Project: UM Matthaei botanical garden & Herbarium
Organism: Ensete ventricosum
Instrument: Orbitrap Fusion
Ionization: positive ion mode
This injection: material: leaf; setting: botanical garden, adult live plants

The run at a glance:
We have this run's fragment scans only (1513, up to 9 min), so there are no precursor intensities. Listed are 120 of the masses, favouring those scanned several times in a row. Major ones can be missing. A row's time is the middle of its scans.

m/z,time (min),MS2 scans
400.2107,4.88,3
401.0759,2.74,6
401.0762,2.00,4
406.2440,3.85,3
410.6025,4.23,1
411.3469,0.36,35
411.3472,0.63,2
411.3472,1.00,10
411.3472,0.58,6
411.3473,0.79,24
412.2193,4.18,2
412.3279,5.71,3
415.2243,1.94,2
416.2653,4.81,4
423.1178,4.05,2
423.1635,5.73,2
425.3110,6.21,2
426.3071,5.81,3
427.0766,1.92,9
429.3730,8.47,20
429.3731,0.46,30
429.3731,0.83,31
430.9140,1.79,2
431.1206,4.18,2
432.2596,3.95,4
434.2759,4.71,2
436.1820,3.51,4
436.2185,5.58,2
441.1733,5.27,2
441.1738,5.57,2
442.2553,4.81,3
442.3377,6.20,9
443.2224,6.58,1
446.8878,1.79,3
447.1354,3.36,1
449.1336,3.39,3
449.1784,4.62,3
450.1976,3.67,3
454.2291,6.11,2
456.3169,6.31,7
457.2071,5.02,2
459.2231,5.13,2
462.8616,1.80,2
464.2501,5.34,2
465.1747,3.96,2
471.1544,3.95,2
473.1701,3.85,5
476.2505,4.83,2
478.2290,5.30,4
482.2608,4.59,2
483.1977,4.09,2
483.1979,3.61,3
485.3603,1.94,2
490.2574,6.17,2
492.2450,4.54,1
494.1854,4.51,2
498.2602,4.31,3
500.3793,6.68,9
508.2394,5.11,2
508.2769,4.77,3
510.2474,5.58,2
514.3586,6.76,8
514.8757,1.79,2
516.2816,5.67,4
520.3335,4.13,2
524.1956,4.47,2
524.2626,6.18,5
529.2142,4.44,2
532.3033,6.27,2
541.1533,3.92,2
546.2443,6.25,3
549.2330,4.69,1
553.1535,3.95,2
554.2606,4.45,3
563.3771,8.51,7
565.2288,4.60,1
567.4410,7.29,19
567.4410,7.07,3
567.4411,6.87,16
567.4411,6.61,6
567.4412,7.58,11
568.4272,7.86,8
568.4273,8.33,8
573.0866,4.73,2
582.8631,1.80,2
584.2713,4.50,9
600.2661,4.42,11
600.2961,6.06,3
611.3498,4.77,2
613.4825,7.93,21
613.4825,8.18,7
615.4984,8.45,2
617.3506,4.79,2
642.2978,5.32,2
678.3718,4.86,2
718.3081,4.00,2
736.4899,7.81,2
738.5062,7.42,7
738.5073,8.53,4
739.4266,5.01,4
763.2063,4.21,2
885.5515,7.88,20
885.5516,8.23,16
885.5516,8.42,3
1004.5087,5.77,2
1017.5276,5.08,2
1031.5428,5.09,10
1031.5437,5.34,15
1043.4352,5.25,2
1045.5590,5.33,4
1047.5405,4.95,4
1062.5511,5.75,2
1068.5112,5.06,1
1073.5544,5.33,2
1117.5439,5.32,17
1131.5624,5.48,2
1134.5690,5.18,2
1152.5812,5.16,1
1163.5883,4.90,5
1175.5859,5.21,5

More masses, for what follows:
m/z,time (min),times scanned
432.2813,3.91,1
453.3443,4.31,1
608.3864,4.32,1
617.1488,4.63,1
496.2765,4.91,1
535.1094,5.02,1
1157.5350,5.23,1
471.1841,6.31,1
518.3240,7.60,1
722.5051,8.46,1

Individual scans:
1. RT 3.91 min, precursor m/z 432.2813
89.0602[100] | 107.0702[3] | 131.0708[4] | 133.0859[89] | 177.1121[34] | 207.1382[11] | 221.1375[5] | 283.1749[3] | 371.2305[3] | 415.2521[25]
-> [M+NH4]+ of C18H38O10, probably Nonaethylene glycol, OCCOCCOCCOCCOCCOCCOCCOCCOCCO. Class: Organooxygen compounds.
Ranked candidates for C18H38O10 [M+NH4]+: Nonaethylene glycol, OCCOCCOCCOCCOCCOCCOCCOCCOCCO 88%; something else 12%
Peaks: 89.0602 = C4H9O2+ (piece *CCOCCO); 133.0859 = C6H13O3+ (piece *CCOCCOCCO); 177.1121 = C8H17O4+ (piece *CCOCCOCCOCCO); 207.1382 = C13H19O2+; 221.1375 = C10H21O5+ (piece *CCOCCOCCOCCOCCO); 415.2521 = C18H39O10+

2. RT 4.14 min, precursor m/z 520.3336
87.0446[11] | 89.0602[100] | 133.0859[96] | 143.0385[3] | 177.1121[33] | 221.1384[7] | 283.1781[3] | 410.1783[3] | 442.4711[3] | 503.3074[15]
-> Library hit: undecaethylene glycol; C22H46O12; [M+NH4]+; OCCOCCOCCOCCOCCOCCOCCOCCOCCOCCOCCO. Isomers are not excluded. Compound class: Organic oxygen compounds / Organooxygen compounds.
Peaks: 87.0446 = C4H7O2+; 89.0602 = C4H9O2+ (piece *CCOCCO); 133.0859 = C6H13O3+ (piece *CCOCCOCCO); 177.1121 = C8H17O4+ (piece *CCOCCOCCOCCO); 221.1384 = C10H21O5+ (piece *CCOCCOCCOCCOCCO); 503.3074 = C22H47O12+

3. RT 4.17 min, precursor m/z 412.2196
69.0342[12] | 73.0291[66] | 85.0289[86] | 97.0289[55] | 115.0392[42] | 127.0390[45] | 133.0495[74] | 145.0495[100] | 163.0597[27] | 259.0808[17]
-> Level 2: 3-Hexenylvicianoside | C17H30O10 | [M+NH4]+ | OC1C(OCC2OC(OCCC=CCC)C(O)C(O)C2O)OCC(O)C1O Stereochemistry is not determined. (Fatty Acyls).
Peaks: 69.0342 = C4H5O+; 73.0291 = C3H5O2+; 85.0289 = C4H5O2+; 97.0289 = C5H5O2+; 115.0392 = C5H7O3+; 127.0390 = C6H7O3+; 133.0495 = C5H9O4+; 145.0495 = C6H9O4+; 163.0597 = C6H11O5+

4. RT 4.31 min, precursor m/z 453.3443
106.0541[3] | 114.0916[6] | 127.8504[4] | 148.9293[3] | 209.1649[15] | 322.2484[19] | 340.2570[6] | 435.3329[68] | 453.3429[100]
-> [M+H]+ of C24H44N4O4; best candidate, uncertain: O=C1CCCCCNC(=O)CCCCCNC(=O)CCCCCNC(=O)CCCCCN1.
Ranked candidates for C24H44N4O4 [M+H]+: O=C1CCCCCNC(=O)CCCCCNC(=O)CCCCCNC(=O)CCCCCN1 62%; something else 38%
Peaks: 114.0916 = C6H12NO+; 209.1649 = C12H21N2O+; 322.2484 = C18H32N3O2+; 435.3329 = C24H43N4O3+; 453.3429 = precursor

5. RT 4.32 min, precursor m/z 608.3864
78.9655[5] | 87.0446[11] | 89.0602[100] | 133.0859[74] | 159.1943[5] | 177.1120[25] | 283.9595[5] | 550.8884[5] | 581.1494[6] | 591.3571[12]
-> C26H54O14, [M+NH4]+: HO-PEG13-OH or an isomer (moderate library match). OCCOCCOCCOCCOCCOCCOCCOCCOCCOCCOCCOCCOCCO.
Peaks: 87.0446 = C4H7O2+; 89.0602 = C4H9O2+; 133.0859 = C6H13O3+; 177.1120 = C8H17O4+

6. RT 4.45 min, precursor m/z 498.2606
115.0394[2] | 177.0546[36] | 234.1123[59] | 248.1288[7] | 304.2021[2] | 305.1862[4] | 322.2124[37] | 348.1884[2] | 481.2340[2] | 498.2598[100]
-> C27H35N3O6, [M+H]+: Di-feruloyl-spermidine or an isomer (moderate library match). COc1cc(C=CC(=O)NCCCCNCCCNC(=O)C=Cc2ccc(O)c(OC)c2)ccc1O. Belongs to Phenols.
Peaks: 177.0546 = C10H9O3+; 234.1123 = C13H16NO3+; 305.1862 = C17H25N2O3+; 322.2124 = C17H28N3O3+; 498.2598 = precursor

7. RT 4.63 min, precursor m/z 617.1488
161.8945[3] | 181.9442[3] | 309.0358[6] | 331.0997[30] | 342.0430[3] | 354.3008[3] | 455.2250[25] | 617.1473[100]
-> Likely kaempferol-3-O-rutinoside, CC1OC(OCC2OC(Oc3c(-c4ccc(O)cc4)oc4cc(O)cc(O)c4c3=O)C(O)C(O)C2O)C(O)C(O)C1O or a close isomer (C27H30O15, [M+Na]+). Class: Flavonoids.
Peaks: 309.0358 = C15H10NaO6+; 331.0997 = C12H20NaO9+; 617.1473 = precursor

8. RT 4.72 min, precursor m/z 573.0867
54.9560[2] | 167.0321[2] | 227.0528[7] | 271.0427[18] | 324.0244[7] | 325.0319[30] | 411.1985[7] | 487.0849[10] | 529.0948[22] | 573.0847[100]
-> Formula C24H22O15, ion [M+Na]+. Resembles Quercetin 3-O-malonylglucoside (O=C(O)CC(=O)OCC1OC(Oc2c(-c3ccc(O)c(O)c3)oc3cc(O)cc(O)c3c2=O)C(O)C(O)C1O) but not peak for peak; possibly an isomer. Class: Phenylpropanoids and polyketides > Flavonoids.
Peaks: 167.0321 = C6H8NaO4+; 227.0528 = C8H12NaO6+; 271.0427 = C9H12NaO8+; 324.0244 = C15H9NaO7+•; 325.0319 = C15H10NaO7+; 487.0849 = C21H20NaO12+; 529.0948 = C23H22NaO13+; 573.0847 = precursor

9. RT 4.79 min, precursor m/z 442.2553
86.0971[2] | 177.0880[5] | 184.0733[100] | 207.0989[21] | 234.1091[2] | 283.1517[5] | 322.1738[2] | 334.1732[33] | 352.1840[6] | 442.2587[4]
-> Tentatively the lipid LPC 11:0;O (C19H40NO8P, [M+H]+). A better scan would help confirm this.
Peaks: 184.0733 = C5H15NO4P+; 442.2587 = precursor

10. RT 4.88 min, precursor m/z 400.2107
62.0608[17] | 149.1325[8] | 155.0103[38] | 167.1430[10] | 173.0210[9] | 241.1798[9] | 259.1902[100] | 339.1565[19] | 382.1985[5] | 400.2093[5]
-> Tentatively the lipid LPE 11:0;O (C16H34NO8P, [M+H]+).
Peaks: 62.0608 = C2H8NO+; 149.1325 = C11H17+; 155.0103 = C3H8O5P+; 167.1430 = C11H19O+; 173.0210 = C3H10O6P+; 241.1798 = C14H25O3+; 259.1902 = C14H27O4+; 339.1565 = C14H28O7P+; 382.1985 = C16H33NO7P+; 400.2093 = precursor

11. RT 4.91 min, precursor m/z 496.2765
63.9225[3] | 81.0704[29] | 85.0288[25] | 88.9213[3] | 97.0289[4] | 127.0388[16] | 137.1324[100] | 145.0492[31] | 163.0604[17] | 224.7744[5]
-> Tentatively Jasminoside N, CC(C)=CCCC(C)=CCOC1OC(COC2OC(CO)C(O)C(O)C2O)C(O)C(O)C1O or a related isomer (C22H38O11, [M+NH4]+).
Ranked candidates for C22H38O11 [M+NH4]+: Jasminoside N, CC(C)=CCCC(C)=CCOC1OC(COC2OC(CO)C(O)C(O)C2O)C(O)C(O)C1O 12%; C=CC(C)(CCC=C(C)C)OC1OC(CO)C(OC2OC(CO)C(O)C(O)C2O)C(O)C1O 9%; CC(C)=CCCC(C)=CCOC1OC(CO)C(OC2OC(CO)C(O)C(O)C2O)C(O)C1O 6%; C=CC(C)(CCC=C(C)C)OC1OC(COC2OC(CO)C(O)C(O)C2O)C(O)C(O)C1O (in silico) 3%; something else 70%
Peaks: 81.0704 = C6H9+; 85.0288 = C4H5O2+; 127.0388 = C6H7O3+; 137.1324 = C10H17+; 145.0492 = C6H9O4+; 163.0604 = C6H11O5+

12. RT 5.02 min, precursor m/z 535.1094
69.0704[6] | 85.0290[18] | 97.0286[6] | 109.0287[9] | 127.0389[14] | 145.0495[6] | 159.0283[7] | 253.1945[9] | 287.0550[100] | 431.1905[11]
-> Likely UNII-Y21Y84KXUM, O=C(O)CC(=O)OCC1OC(Oc2c(-c3ccc(O)cc3)oc3cc(O)cc(O)c3c2=O)C(O)C(O)C1O or a close isomer (C24H22O14, [M+H]+). Class: Flavonoids.
Peaks: 69.0704 = C5H9+; 85.0290 = C4H5O2+; 97.0286 = C5H5O2+; 109.0287 = C6H5O2+; 127.0389 = C6H7O3+; 145.0495 = C6H9O4+; 159.0283 = C6H7O5+; 287.0550 = C15H11O6+

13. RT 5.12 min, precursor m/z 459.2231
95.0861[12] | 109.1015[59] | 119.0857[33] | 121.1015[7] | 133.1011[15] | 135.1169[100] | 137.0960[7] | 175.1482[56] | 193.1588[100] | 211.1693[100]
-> Tentatively CC1=CC(=O)CC(C)(C)C1CCC(C)OC1OC(COC(=O)CC(=O)O)C(O)C(O)C1O or a related isomer (C22H34O10, [M+H]+). Class: Fatty Acyls.
Peaks: 95.0861 = C7H11+; 109.1015 = C8H13+; 119.0857 = C9H11+; 121.1015 = C9H13+; 133.1011 = C10H13+; 135.1169 = C10H15+; 137.0960 = C9H13O+; 175.1482 = C13H19+; 193.1588 = C13H21O+; 211.1693 = C13H23O2+

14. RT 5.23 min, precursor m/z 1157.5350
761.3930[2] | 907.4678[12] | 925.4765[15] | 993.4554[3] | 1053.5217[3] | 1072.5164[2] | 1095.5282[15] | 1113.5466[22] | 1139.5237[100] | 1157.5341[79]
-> Tentatively CC(=O)OC1C(O)C(OC2C(OC(=O)C34CCC(C)(C)CC3C3=CCC5C6(C)CC(O)C(OC7OC(CO)C(O)C(O)C7O)C(CO)(CO)C6CCC5(C)C3(C)CC4O)OCC(O)C2O)OC(C)C1OC1OCC(O)C(O)C1O or a related isomer (C54H86O25, [M+Na]+). Class: Prenol lipids. This ion alone may not settle the call.
Peaks: 1095.5282 = C51H83O25+; 1113.5466 = C53H86NaO23+; 1139.5237 = C54H84NaO24+; 1157.5341 = precursor

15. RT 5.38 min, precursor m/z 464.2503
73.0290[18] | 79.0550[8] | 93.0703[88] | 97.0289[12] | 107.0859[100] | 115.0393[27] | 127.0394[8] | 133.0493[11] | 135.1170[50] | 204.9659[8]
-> [M+NH4]+ of C21H34O10: CC1(C)C2CC=C(COC3OC(COC4OCC(O)(CO)C4O)C(O)C(O)C3O)C1C2, or an isomer much like it. Class: Prenol lipids.
Ranked candidates for C21H34O10 [M+NH4]+: CC1(C)C2CC=C(COC3OC(COC4OC(CO)C(O)C4O)C(O)C(O)C3O)C1C2 9%; CC1(C)C2CC=C(COC3OC(COC4OCC(O)(CO)C4O)C(O)C(O)C3O)C1C2 9%; CC1(C)C2C=C(COC3OC(COC4OCC(O)(CO)C4O)C(O)C(O)C3O)CC1C2 8%; CC1(C)C2CC=C(COC3OC(COC4OCC(O)C(O)C4O)C(O)C(O)C3O)C1C2 5%; something else 69%
Peaks: 73.0290 = C3H5O2+; 79.0550 = C6H7+; 93.0703 = C7H9+; 97.0289 = C5H5O2+; 107.0859 = C8H11+; 115.0393 = C5H7O3+; 127.0394 = C6H7O3+; 133.0493 = C5H9O4+; 135.1170 = C10H15+

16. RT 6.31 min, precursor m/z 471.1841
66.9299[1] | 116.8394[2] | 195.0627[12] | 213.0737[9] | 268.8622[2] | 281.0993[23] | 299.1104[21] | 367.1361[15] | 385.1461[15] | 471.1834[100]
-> [M+Na]+ of C20H32O11, probably CC(O)CC(=O)OC(C)CC(=O)OC(C)CC(=O)OC(C)CC(=O)OC(C)CC(=O)O. Class: Carboxylic acids and derivatives.
Ranked candidates for C20H32O11 [M+Na]+: CC(O)CC(=O)OC(C)CC(=O)OC(C)CC(=O)OC(C)CC(=O)OC(C)CC(=O)O 78%; something else 22%
Peaks: 195.0627 = C8H12NaO4+; 213.0737 = C8H14NaO5+; 281.0993 = C12H18NaO6+; 299.1104 = C12H20NaO7+; 367.1361 = C16H24NaO8+; 385.1461 = C16H26NaO9+; 471.1834 = precursor

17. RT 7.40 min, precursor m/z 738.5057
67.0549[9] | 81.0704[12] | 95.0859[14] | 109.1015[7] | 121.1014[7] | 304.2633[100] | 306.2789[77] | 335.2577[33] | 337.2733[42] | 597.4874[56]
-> Fragments are those of a phosphatidylethanolamine. Mass fits PE 36:5, C41H72NO8P, as [M+H]+.
Peaks: 67.0549 = C5H7+; 81.0704 = C6H9+; 95.0859 = C7H11+; 109.1015 = C8H13+; 121.1014 = C9H13+; 304.2633 = C20H34NO+; 306.2789 = C20H36NO+; 335.2577 = C21H35O3+; 337.2733 = C21H37O3+; 597.4874 = C39H65O4+

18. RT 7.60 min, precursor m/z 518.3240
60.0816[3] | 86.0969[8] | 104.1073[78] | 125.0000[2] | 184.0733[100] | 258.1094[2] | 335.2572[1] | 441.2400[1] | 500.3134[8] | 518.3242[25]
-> Level 3: LPC 18:3 | C26H48NO7P | [M+H]+.
Peaks: 86.0969 = C5H12N+; 104.1073 = C5H14NO+; 184.0733 = C5H15NO4P+; 500.3134 = C26H47NO6P+; 518.3242 = precursor

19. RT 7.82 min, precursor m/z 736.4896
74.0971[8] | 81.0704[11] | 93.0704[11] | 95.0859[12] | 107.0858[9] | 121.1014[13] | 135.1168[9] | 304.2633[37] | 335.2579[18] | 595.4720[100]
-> phosphatidylethanolamine; PE 36:6; C41H70NO8P; [M+H]+.
Peaks: 74.0971 = C4H12N+; 81.0704 = C6H9+; 93.0704 = C7H9+; 95.0859 = C7H11+; 107.0858 = C8H11+; 121.1014 = C9H13+; 135.1168 = C10H15+; 304.2633 = C20H34NO+; 335.2579 = C21H35O3+; 595.4720 = C39H63O4+

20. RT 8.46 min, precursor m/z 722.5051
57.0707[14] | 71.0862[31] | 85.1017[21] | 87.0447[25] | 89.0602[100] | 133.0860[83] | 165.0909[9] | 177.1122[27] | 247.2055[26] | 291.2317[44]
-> Tentatively CCCCCCCCCc1ccc(OCCOCCOCCOCCOCCOCCOCCOCCOCCOCCOCCO)cc1 or a related isomer (C37H68O12, [M+NH4]+). Class: Phenol ethers.
Ranked candidates for C37H68O12 [M+NH4]+: CCCCCCCCCc1ccc(OCCOCCOCCOCCOCCOCCOCCOCCOCCOCCOCCO)cc1 37%; CCCCCCC(C)(C)c1ccc(OCCOCCOCCOCCOCCOCCOCCOCCOCCOCCOCCO)cc1 11%; CCC(C)CCC(CC)c1ccc(OCCOCCOCCOCCOCCOCCOCCOCCOCCOCCOCCO)cc1 6%; something else 46%
Peaks: 57.0707 = C4H9+; 71.0862 = C5H11+; 85.1017 = C6H13+; 87.0447 = C4H7O2+; 89.0602 = C4H9O2+; 133.0860 = C6H13O3+; 165.0909 = C10H13O2+; 177.1122 = C8H17O4+; 247.2055 = C17H27O+; 291.2317 = C19H31O2+

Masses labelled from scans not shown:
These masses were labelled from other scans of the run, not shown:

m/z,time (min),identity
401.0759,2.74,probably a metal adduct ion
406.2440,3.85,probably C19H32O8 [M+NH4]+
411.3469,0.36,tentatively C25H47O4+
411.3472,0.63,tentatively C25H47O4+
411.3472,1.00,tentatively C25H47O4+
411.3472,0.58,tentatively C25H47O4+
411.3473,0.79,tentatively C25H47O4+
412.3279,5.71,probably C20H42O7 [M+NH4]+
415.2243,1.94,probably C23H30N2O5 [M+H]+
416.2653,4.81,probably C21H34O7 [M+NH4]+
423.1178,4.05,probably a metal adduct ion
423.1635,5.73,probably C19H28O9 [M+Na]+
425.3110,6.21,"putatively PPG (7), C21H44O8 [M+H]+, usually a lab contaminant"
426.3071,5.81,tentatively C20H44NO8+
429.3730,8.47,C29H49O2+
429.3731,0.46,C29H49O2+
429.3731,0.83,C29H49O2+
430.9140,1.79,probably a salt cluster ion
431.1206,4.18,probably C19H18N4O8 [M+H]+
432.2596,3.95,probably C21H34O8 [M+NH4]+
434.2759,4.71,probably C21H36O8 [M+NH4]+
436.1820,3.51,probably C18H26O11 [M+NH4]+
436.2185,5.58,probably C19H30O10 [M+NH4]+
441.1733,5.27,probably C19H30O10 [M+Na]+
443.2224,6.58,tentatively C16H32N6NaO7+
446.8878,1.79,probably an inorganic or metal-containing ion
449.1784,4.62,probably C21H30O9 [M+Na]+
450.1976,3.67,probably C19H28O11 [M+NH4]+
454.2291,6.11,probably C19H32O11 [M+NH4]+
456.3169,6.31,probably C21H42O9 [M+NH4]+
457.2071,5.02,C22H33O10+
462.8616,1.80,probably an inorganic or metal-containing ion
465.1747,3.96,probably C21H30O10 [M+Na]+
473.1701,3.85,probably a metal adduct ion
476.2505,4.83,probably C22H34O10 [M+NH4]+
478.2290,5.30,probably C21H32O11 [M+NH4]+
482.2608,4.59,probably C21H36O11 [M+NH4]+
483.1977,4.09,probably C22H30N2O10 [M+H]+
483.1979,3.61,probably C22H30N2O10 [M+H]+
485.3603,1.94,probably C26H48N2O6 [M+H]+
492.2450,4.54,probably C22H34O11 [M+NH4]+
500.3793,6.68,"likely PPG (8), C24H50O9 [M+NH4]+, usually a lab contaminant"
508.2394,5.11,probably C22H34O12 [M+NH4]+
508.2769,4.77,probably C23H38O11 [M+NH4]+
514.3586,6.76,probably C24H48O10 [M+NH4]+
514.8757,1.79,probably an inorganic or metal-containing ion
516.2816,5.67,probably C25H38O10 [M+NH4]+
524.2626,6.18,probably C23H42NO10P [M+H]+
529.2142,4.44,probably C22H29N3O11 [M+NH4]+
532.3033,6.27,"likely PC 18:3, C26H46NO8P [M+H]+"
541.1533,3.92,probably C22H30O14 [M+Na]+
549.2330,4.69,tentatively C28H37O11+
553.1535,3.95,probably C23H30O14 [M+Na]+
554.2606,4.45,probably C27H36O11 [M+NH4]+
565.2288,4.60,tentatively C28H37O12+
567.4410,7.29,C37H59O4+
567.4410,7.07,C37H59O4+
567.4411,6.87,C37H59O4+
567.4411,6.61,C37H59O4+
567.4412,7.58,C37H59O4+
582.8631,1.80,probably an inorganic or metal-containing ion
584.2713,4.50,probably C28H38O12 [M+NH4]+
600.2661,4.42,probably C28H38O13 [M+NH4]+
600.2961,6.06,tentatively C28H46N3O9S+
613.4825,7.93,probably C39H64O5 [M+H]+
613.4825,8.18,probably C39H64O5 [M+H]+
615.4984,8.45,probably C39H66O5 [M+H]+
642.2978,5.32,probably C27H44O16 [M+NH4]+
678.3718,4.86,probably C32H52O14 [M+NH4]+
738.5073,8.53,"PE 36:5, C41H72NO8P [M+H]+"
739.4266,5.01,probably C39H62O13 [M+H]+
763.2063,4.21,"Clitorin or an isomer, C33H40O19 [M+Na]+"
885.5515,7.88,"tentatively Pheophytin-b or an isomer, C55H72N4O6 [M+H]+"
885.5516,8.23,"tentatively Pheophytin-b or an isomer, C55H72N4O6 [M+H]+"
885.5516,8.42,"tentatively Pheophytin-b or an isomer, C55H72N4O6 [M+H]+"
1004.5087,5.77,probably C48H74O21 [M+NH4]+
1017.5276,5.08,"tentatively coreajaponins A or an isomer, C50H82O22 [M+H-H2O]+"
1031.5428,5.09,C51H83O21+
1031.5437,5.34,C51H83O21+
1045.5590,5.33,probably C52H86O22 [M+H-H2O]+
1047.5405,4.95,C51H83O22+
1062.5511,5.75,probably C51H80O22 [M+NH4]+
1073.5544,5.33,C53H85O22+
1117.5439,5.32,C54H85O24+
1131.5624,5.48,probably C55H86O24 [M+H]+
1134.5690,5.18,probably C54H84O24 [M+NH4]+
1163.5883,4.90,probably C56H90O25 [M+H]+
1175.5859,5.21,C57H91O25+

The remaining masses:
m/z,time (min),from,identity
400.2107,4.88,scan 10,"tentatively LPE 11:0;O, C16H34NO8P [M+H]+"
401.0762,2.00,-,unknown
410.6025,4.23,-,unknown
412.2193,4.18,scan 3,"putatively 3-Hexenylvicianoside or an isomer, C17H30O10 [M+NH4]+"
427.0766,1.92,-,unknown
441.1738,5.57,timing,probably [M+Na]+ of the molecule that gives 436.2185 (C19H30O10)
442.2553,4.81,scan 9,"tentatively LPC 11:0;O, C19H40NO8P [M+H]+"
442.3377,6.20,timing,"probably [M+NH4]+ of the molecule that gives 425.3110 (putatively PPG (7)), usually a lab contaminant"
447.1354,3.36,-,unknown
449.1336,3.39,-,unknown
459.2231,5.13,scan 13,"tentatively CC1=CC(=O)CC(C)(C)C1CCC(C)OC1OC(COC(=O)CC(=O)O)C(O)C(O)C1O or an isomer, C22H34O10 [M+H]+"
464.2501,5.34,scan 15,"CC1(C)C2CC=C(COC3OC(COC4OCC(O)(CO)C4O)C(O)C(O)C3O)C1C2 or an isomer, C21H34O10 [M+NH4]+"
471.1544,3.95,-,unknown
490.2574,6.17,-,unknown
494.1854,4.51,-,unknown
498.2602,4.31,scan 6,"tentatively Di-feruloyl-spermidine or an isomer, C27H35N3O6 [M+H]+"
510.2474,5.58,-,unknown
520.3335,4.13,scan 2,"putatively undecaethylene glycol, C22H46O12 [M+NH4]+, usually a lab contaminant"
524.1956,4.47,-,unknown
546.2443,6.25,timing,probably [M+Na]+ of the molecule that gives 524.2626 (C23H42NO10P)
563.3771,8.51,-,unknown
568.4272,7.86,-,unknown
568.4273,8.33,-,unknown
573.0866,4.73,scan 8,"tentatively Quercetin 3-O-malonylglucoside or an isomer, C24H22O15 [M+Na]+"
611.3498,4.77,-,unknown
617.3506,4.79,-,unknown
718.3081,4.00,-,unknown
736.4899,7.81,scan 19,"PE 36:6, C41H70NO8P [M+H]+"
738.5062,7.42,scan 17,"PE 36:5, C41H72NO8P [M+H]+"
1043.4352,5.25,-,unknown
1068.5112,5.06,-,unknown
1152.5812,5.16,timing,probably [M+NH4]+ of the molecule that gives 1157.5350 (C54H86O25)
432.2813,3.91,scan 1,"likely Nonaethylene glycol, C18H38O10 [M+NH4]+, usually a lab contaminant"
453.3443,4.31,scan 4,"tentatively O=C1CCCCCNC(=O)CCCCCNC(=O)CCCCCNC(=O)CCCCCN1, C24H44N4O4 [M+H]+, usually a lab contaminant"
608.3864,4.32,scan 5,"tentatively HO-PEG13-OH or an isomer, C26H54O14 [M+NH4]+, usually a lab contaminant"
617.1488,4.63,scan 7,"likely kaempferol-3-O-rutinoside or an isomer, C27H30O15 [M+Na]+"
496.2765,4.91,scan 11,"tentatively Jasminoside N or an isomer, C22H38O11 [M+NH4]+"
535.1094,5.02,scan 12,"likely UNII-Y21Y84KXUM or an isomer, C24H22O14 [M+H]+"
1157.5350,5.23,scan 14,"tentatively CC(=O)OC1C(O)C(OC2C(OC(=O)C34CCC(C)(C)CC3C3=CCC5C6(C)CC(O)C(OC7OC(CO)C(O)C(O)C7O)C(CO)(CO)C6CCC5(C)C3(C)CC4O)OCC(O)C2O)OC(C)C1OC1OCC(O)C(O)C1O or an isomer, C54H86O25 [M+Na]+"
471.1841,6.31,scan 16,"likely CC(O)CC(=O)OC(C)CC(=O)OC(C)CC(=O)OC(C)CC(=O)OC(C)CC(=O)O, C20H32O11 [M+Na]+"
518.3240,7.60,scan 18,"LPC 18:3, C26H48NO7P [M+H]+"
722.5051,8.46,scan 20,"tentatively CCCCCCCCCc1ccc(OCCOCCOCCOCCOCCOCCOCCOCCOCCOCCOCCO)cc1 or an isomer, C37H68O12 [M+NH4]+, usually a lab contaminant"

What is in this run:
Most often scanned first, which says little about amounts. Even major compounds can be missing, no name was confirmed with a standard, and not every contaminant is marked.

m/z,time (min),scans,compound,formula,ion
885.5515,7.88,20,tentatively Pheophytin-b or an isomer,C55H72N4O6,[M+H]+
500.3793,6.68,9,"likely PPG (8), usually a lab contaminant",C24H50O9,[M+NH4]+
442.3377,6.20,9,"putatively PPG (7), usually a lab contaminant",C21H44O8,probably [M+NH4]+
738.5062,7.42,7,PE 36:5,C41H72NO8P,[M+H]+
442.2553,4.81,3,tentatively LPC 11:0;O,C19H40NO8P,[M+H]+
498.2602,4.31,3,tentatively Di-feruloyl-spermidine or an isomer,C27H35N3O6,[M+H]+
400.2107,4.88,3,tentatively LPE 11:0;O,C16H34NO8P,[M+H]+
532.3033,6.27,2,likely PC 18:3,C26H46NO8P,[M+H]+
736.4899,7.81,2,PE 36:6,C41H70NO8P,[M+H]+
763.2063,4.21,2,Clitorin or an isomer,C33H40O19,[M+Na]+
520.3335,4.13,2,"putatively undecaethylene glycol, usually a lab contaminant",C22H46O12,[M+NH4]+
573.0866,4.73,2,tentatively Quercetin 3-O-malonylglucoside or an isomer,C24H22O15,[M+Na]+
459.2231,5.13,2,tentatively CC1=CC(=O)CC(C)(C)C1CCC(C)OC1OC(COC(=O)CC(=O)O)C(O)C(O)C1O or an isomer,C22H34O10,[M+H]+
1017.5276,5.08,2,tentatively coreajaponins A or an isomer,C50H82O22,[M+H-H2O]+
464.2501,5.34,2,CC1(C)C2CC=C(COC3OC(COC4OCC(O)(CO)C4O)C(O)C(O)C3O)C1C2 or an isomer,C21H34O10,[M+NH4]+
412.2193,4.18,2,putatively 3-Hexenylvicianoside or an isomer,C17H30O10,[M+NH4]+
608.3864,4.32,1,"tentatively HO-PEG13-OH or an isomer, usually a lab contaminant",C26H54O14,[M+NH4]+
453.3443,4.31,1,"tentatively O=C1CCCCCNC(=O)CCCCCNC(=O)CCCCCNC(=O)CCCCCN1, usually a lab contaminant",C24H44N4O4,[M+H]+
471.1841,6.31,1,likely CC(O)CC(=O)OC(C)CC(=O)OC(C)CC(=O)OC(C)CC(=O)OC(C)CC(=O)O,C20H32O11,[M+Na]+
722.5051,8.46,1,"tentatively CCCCCCCCCc1ccc(OCCOCCOCCOCCOCCOCCOCCOCCOCCOCCOCCO)cc1 or an isomer, usually a lab contaminant",C37H68O12,[M+NH4]+
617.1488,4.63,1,likely kaempferol-3-O-rutinoside or an isomer,C27H30O15,[M+Na]+
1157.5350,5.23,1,tentatively CC(=O)OC1C(O)C(OC2C(OC(=O)C34CCC(C)(C)CC3C3=CCC5C6(C)CC(O)C(OC7OC(CO)C(O)C(O)C7O)C(CO)(CO)C6CCC5(C)C3(C)CC4O)OCC(O)C2O)OC(C)C1OC1OCC(O)C(O)C1O or an isomer,C54H86O25,[M+Na]+
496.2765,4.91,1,tentatively Jasminoside N or an isomer,C22H38O11,[M+NH4]+
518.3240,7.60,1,LPC 18:3,C26H48NO7P,[M+H]+
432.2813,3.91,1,"likely Nonaethylene glycol, usually a lab contaminant",C18H38O10,[M+NH4]+
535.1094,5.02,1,likely UNII-Y21Y84KXUM or an isomer,C24H22O14,[M+H]+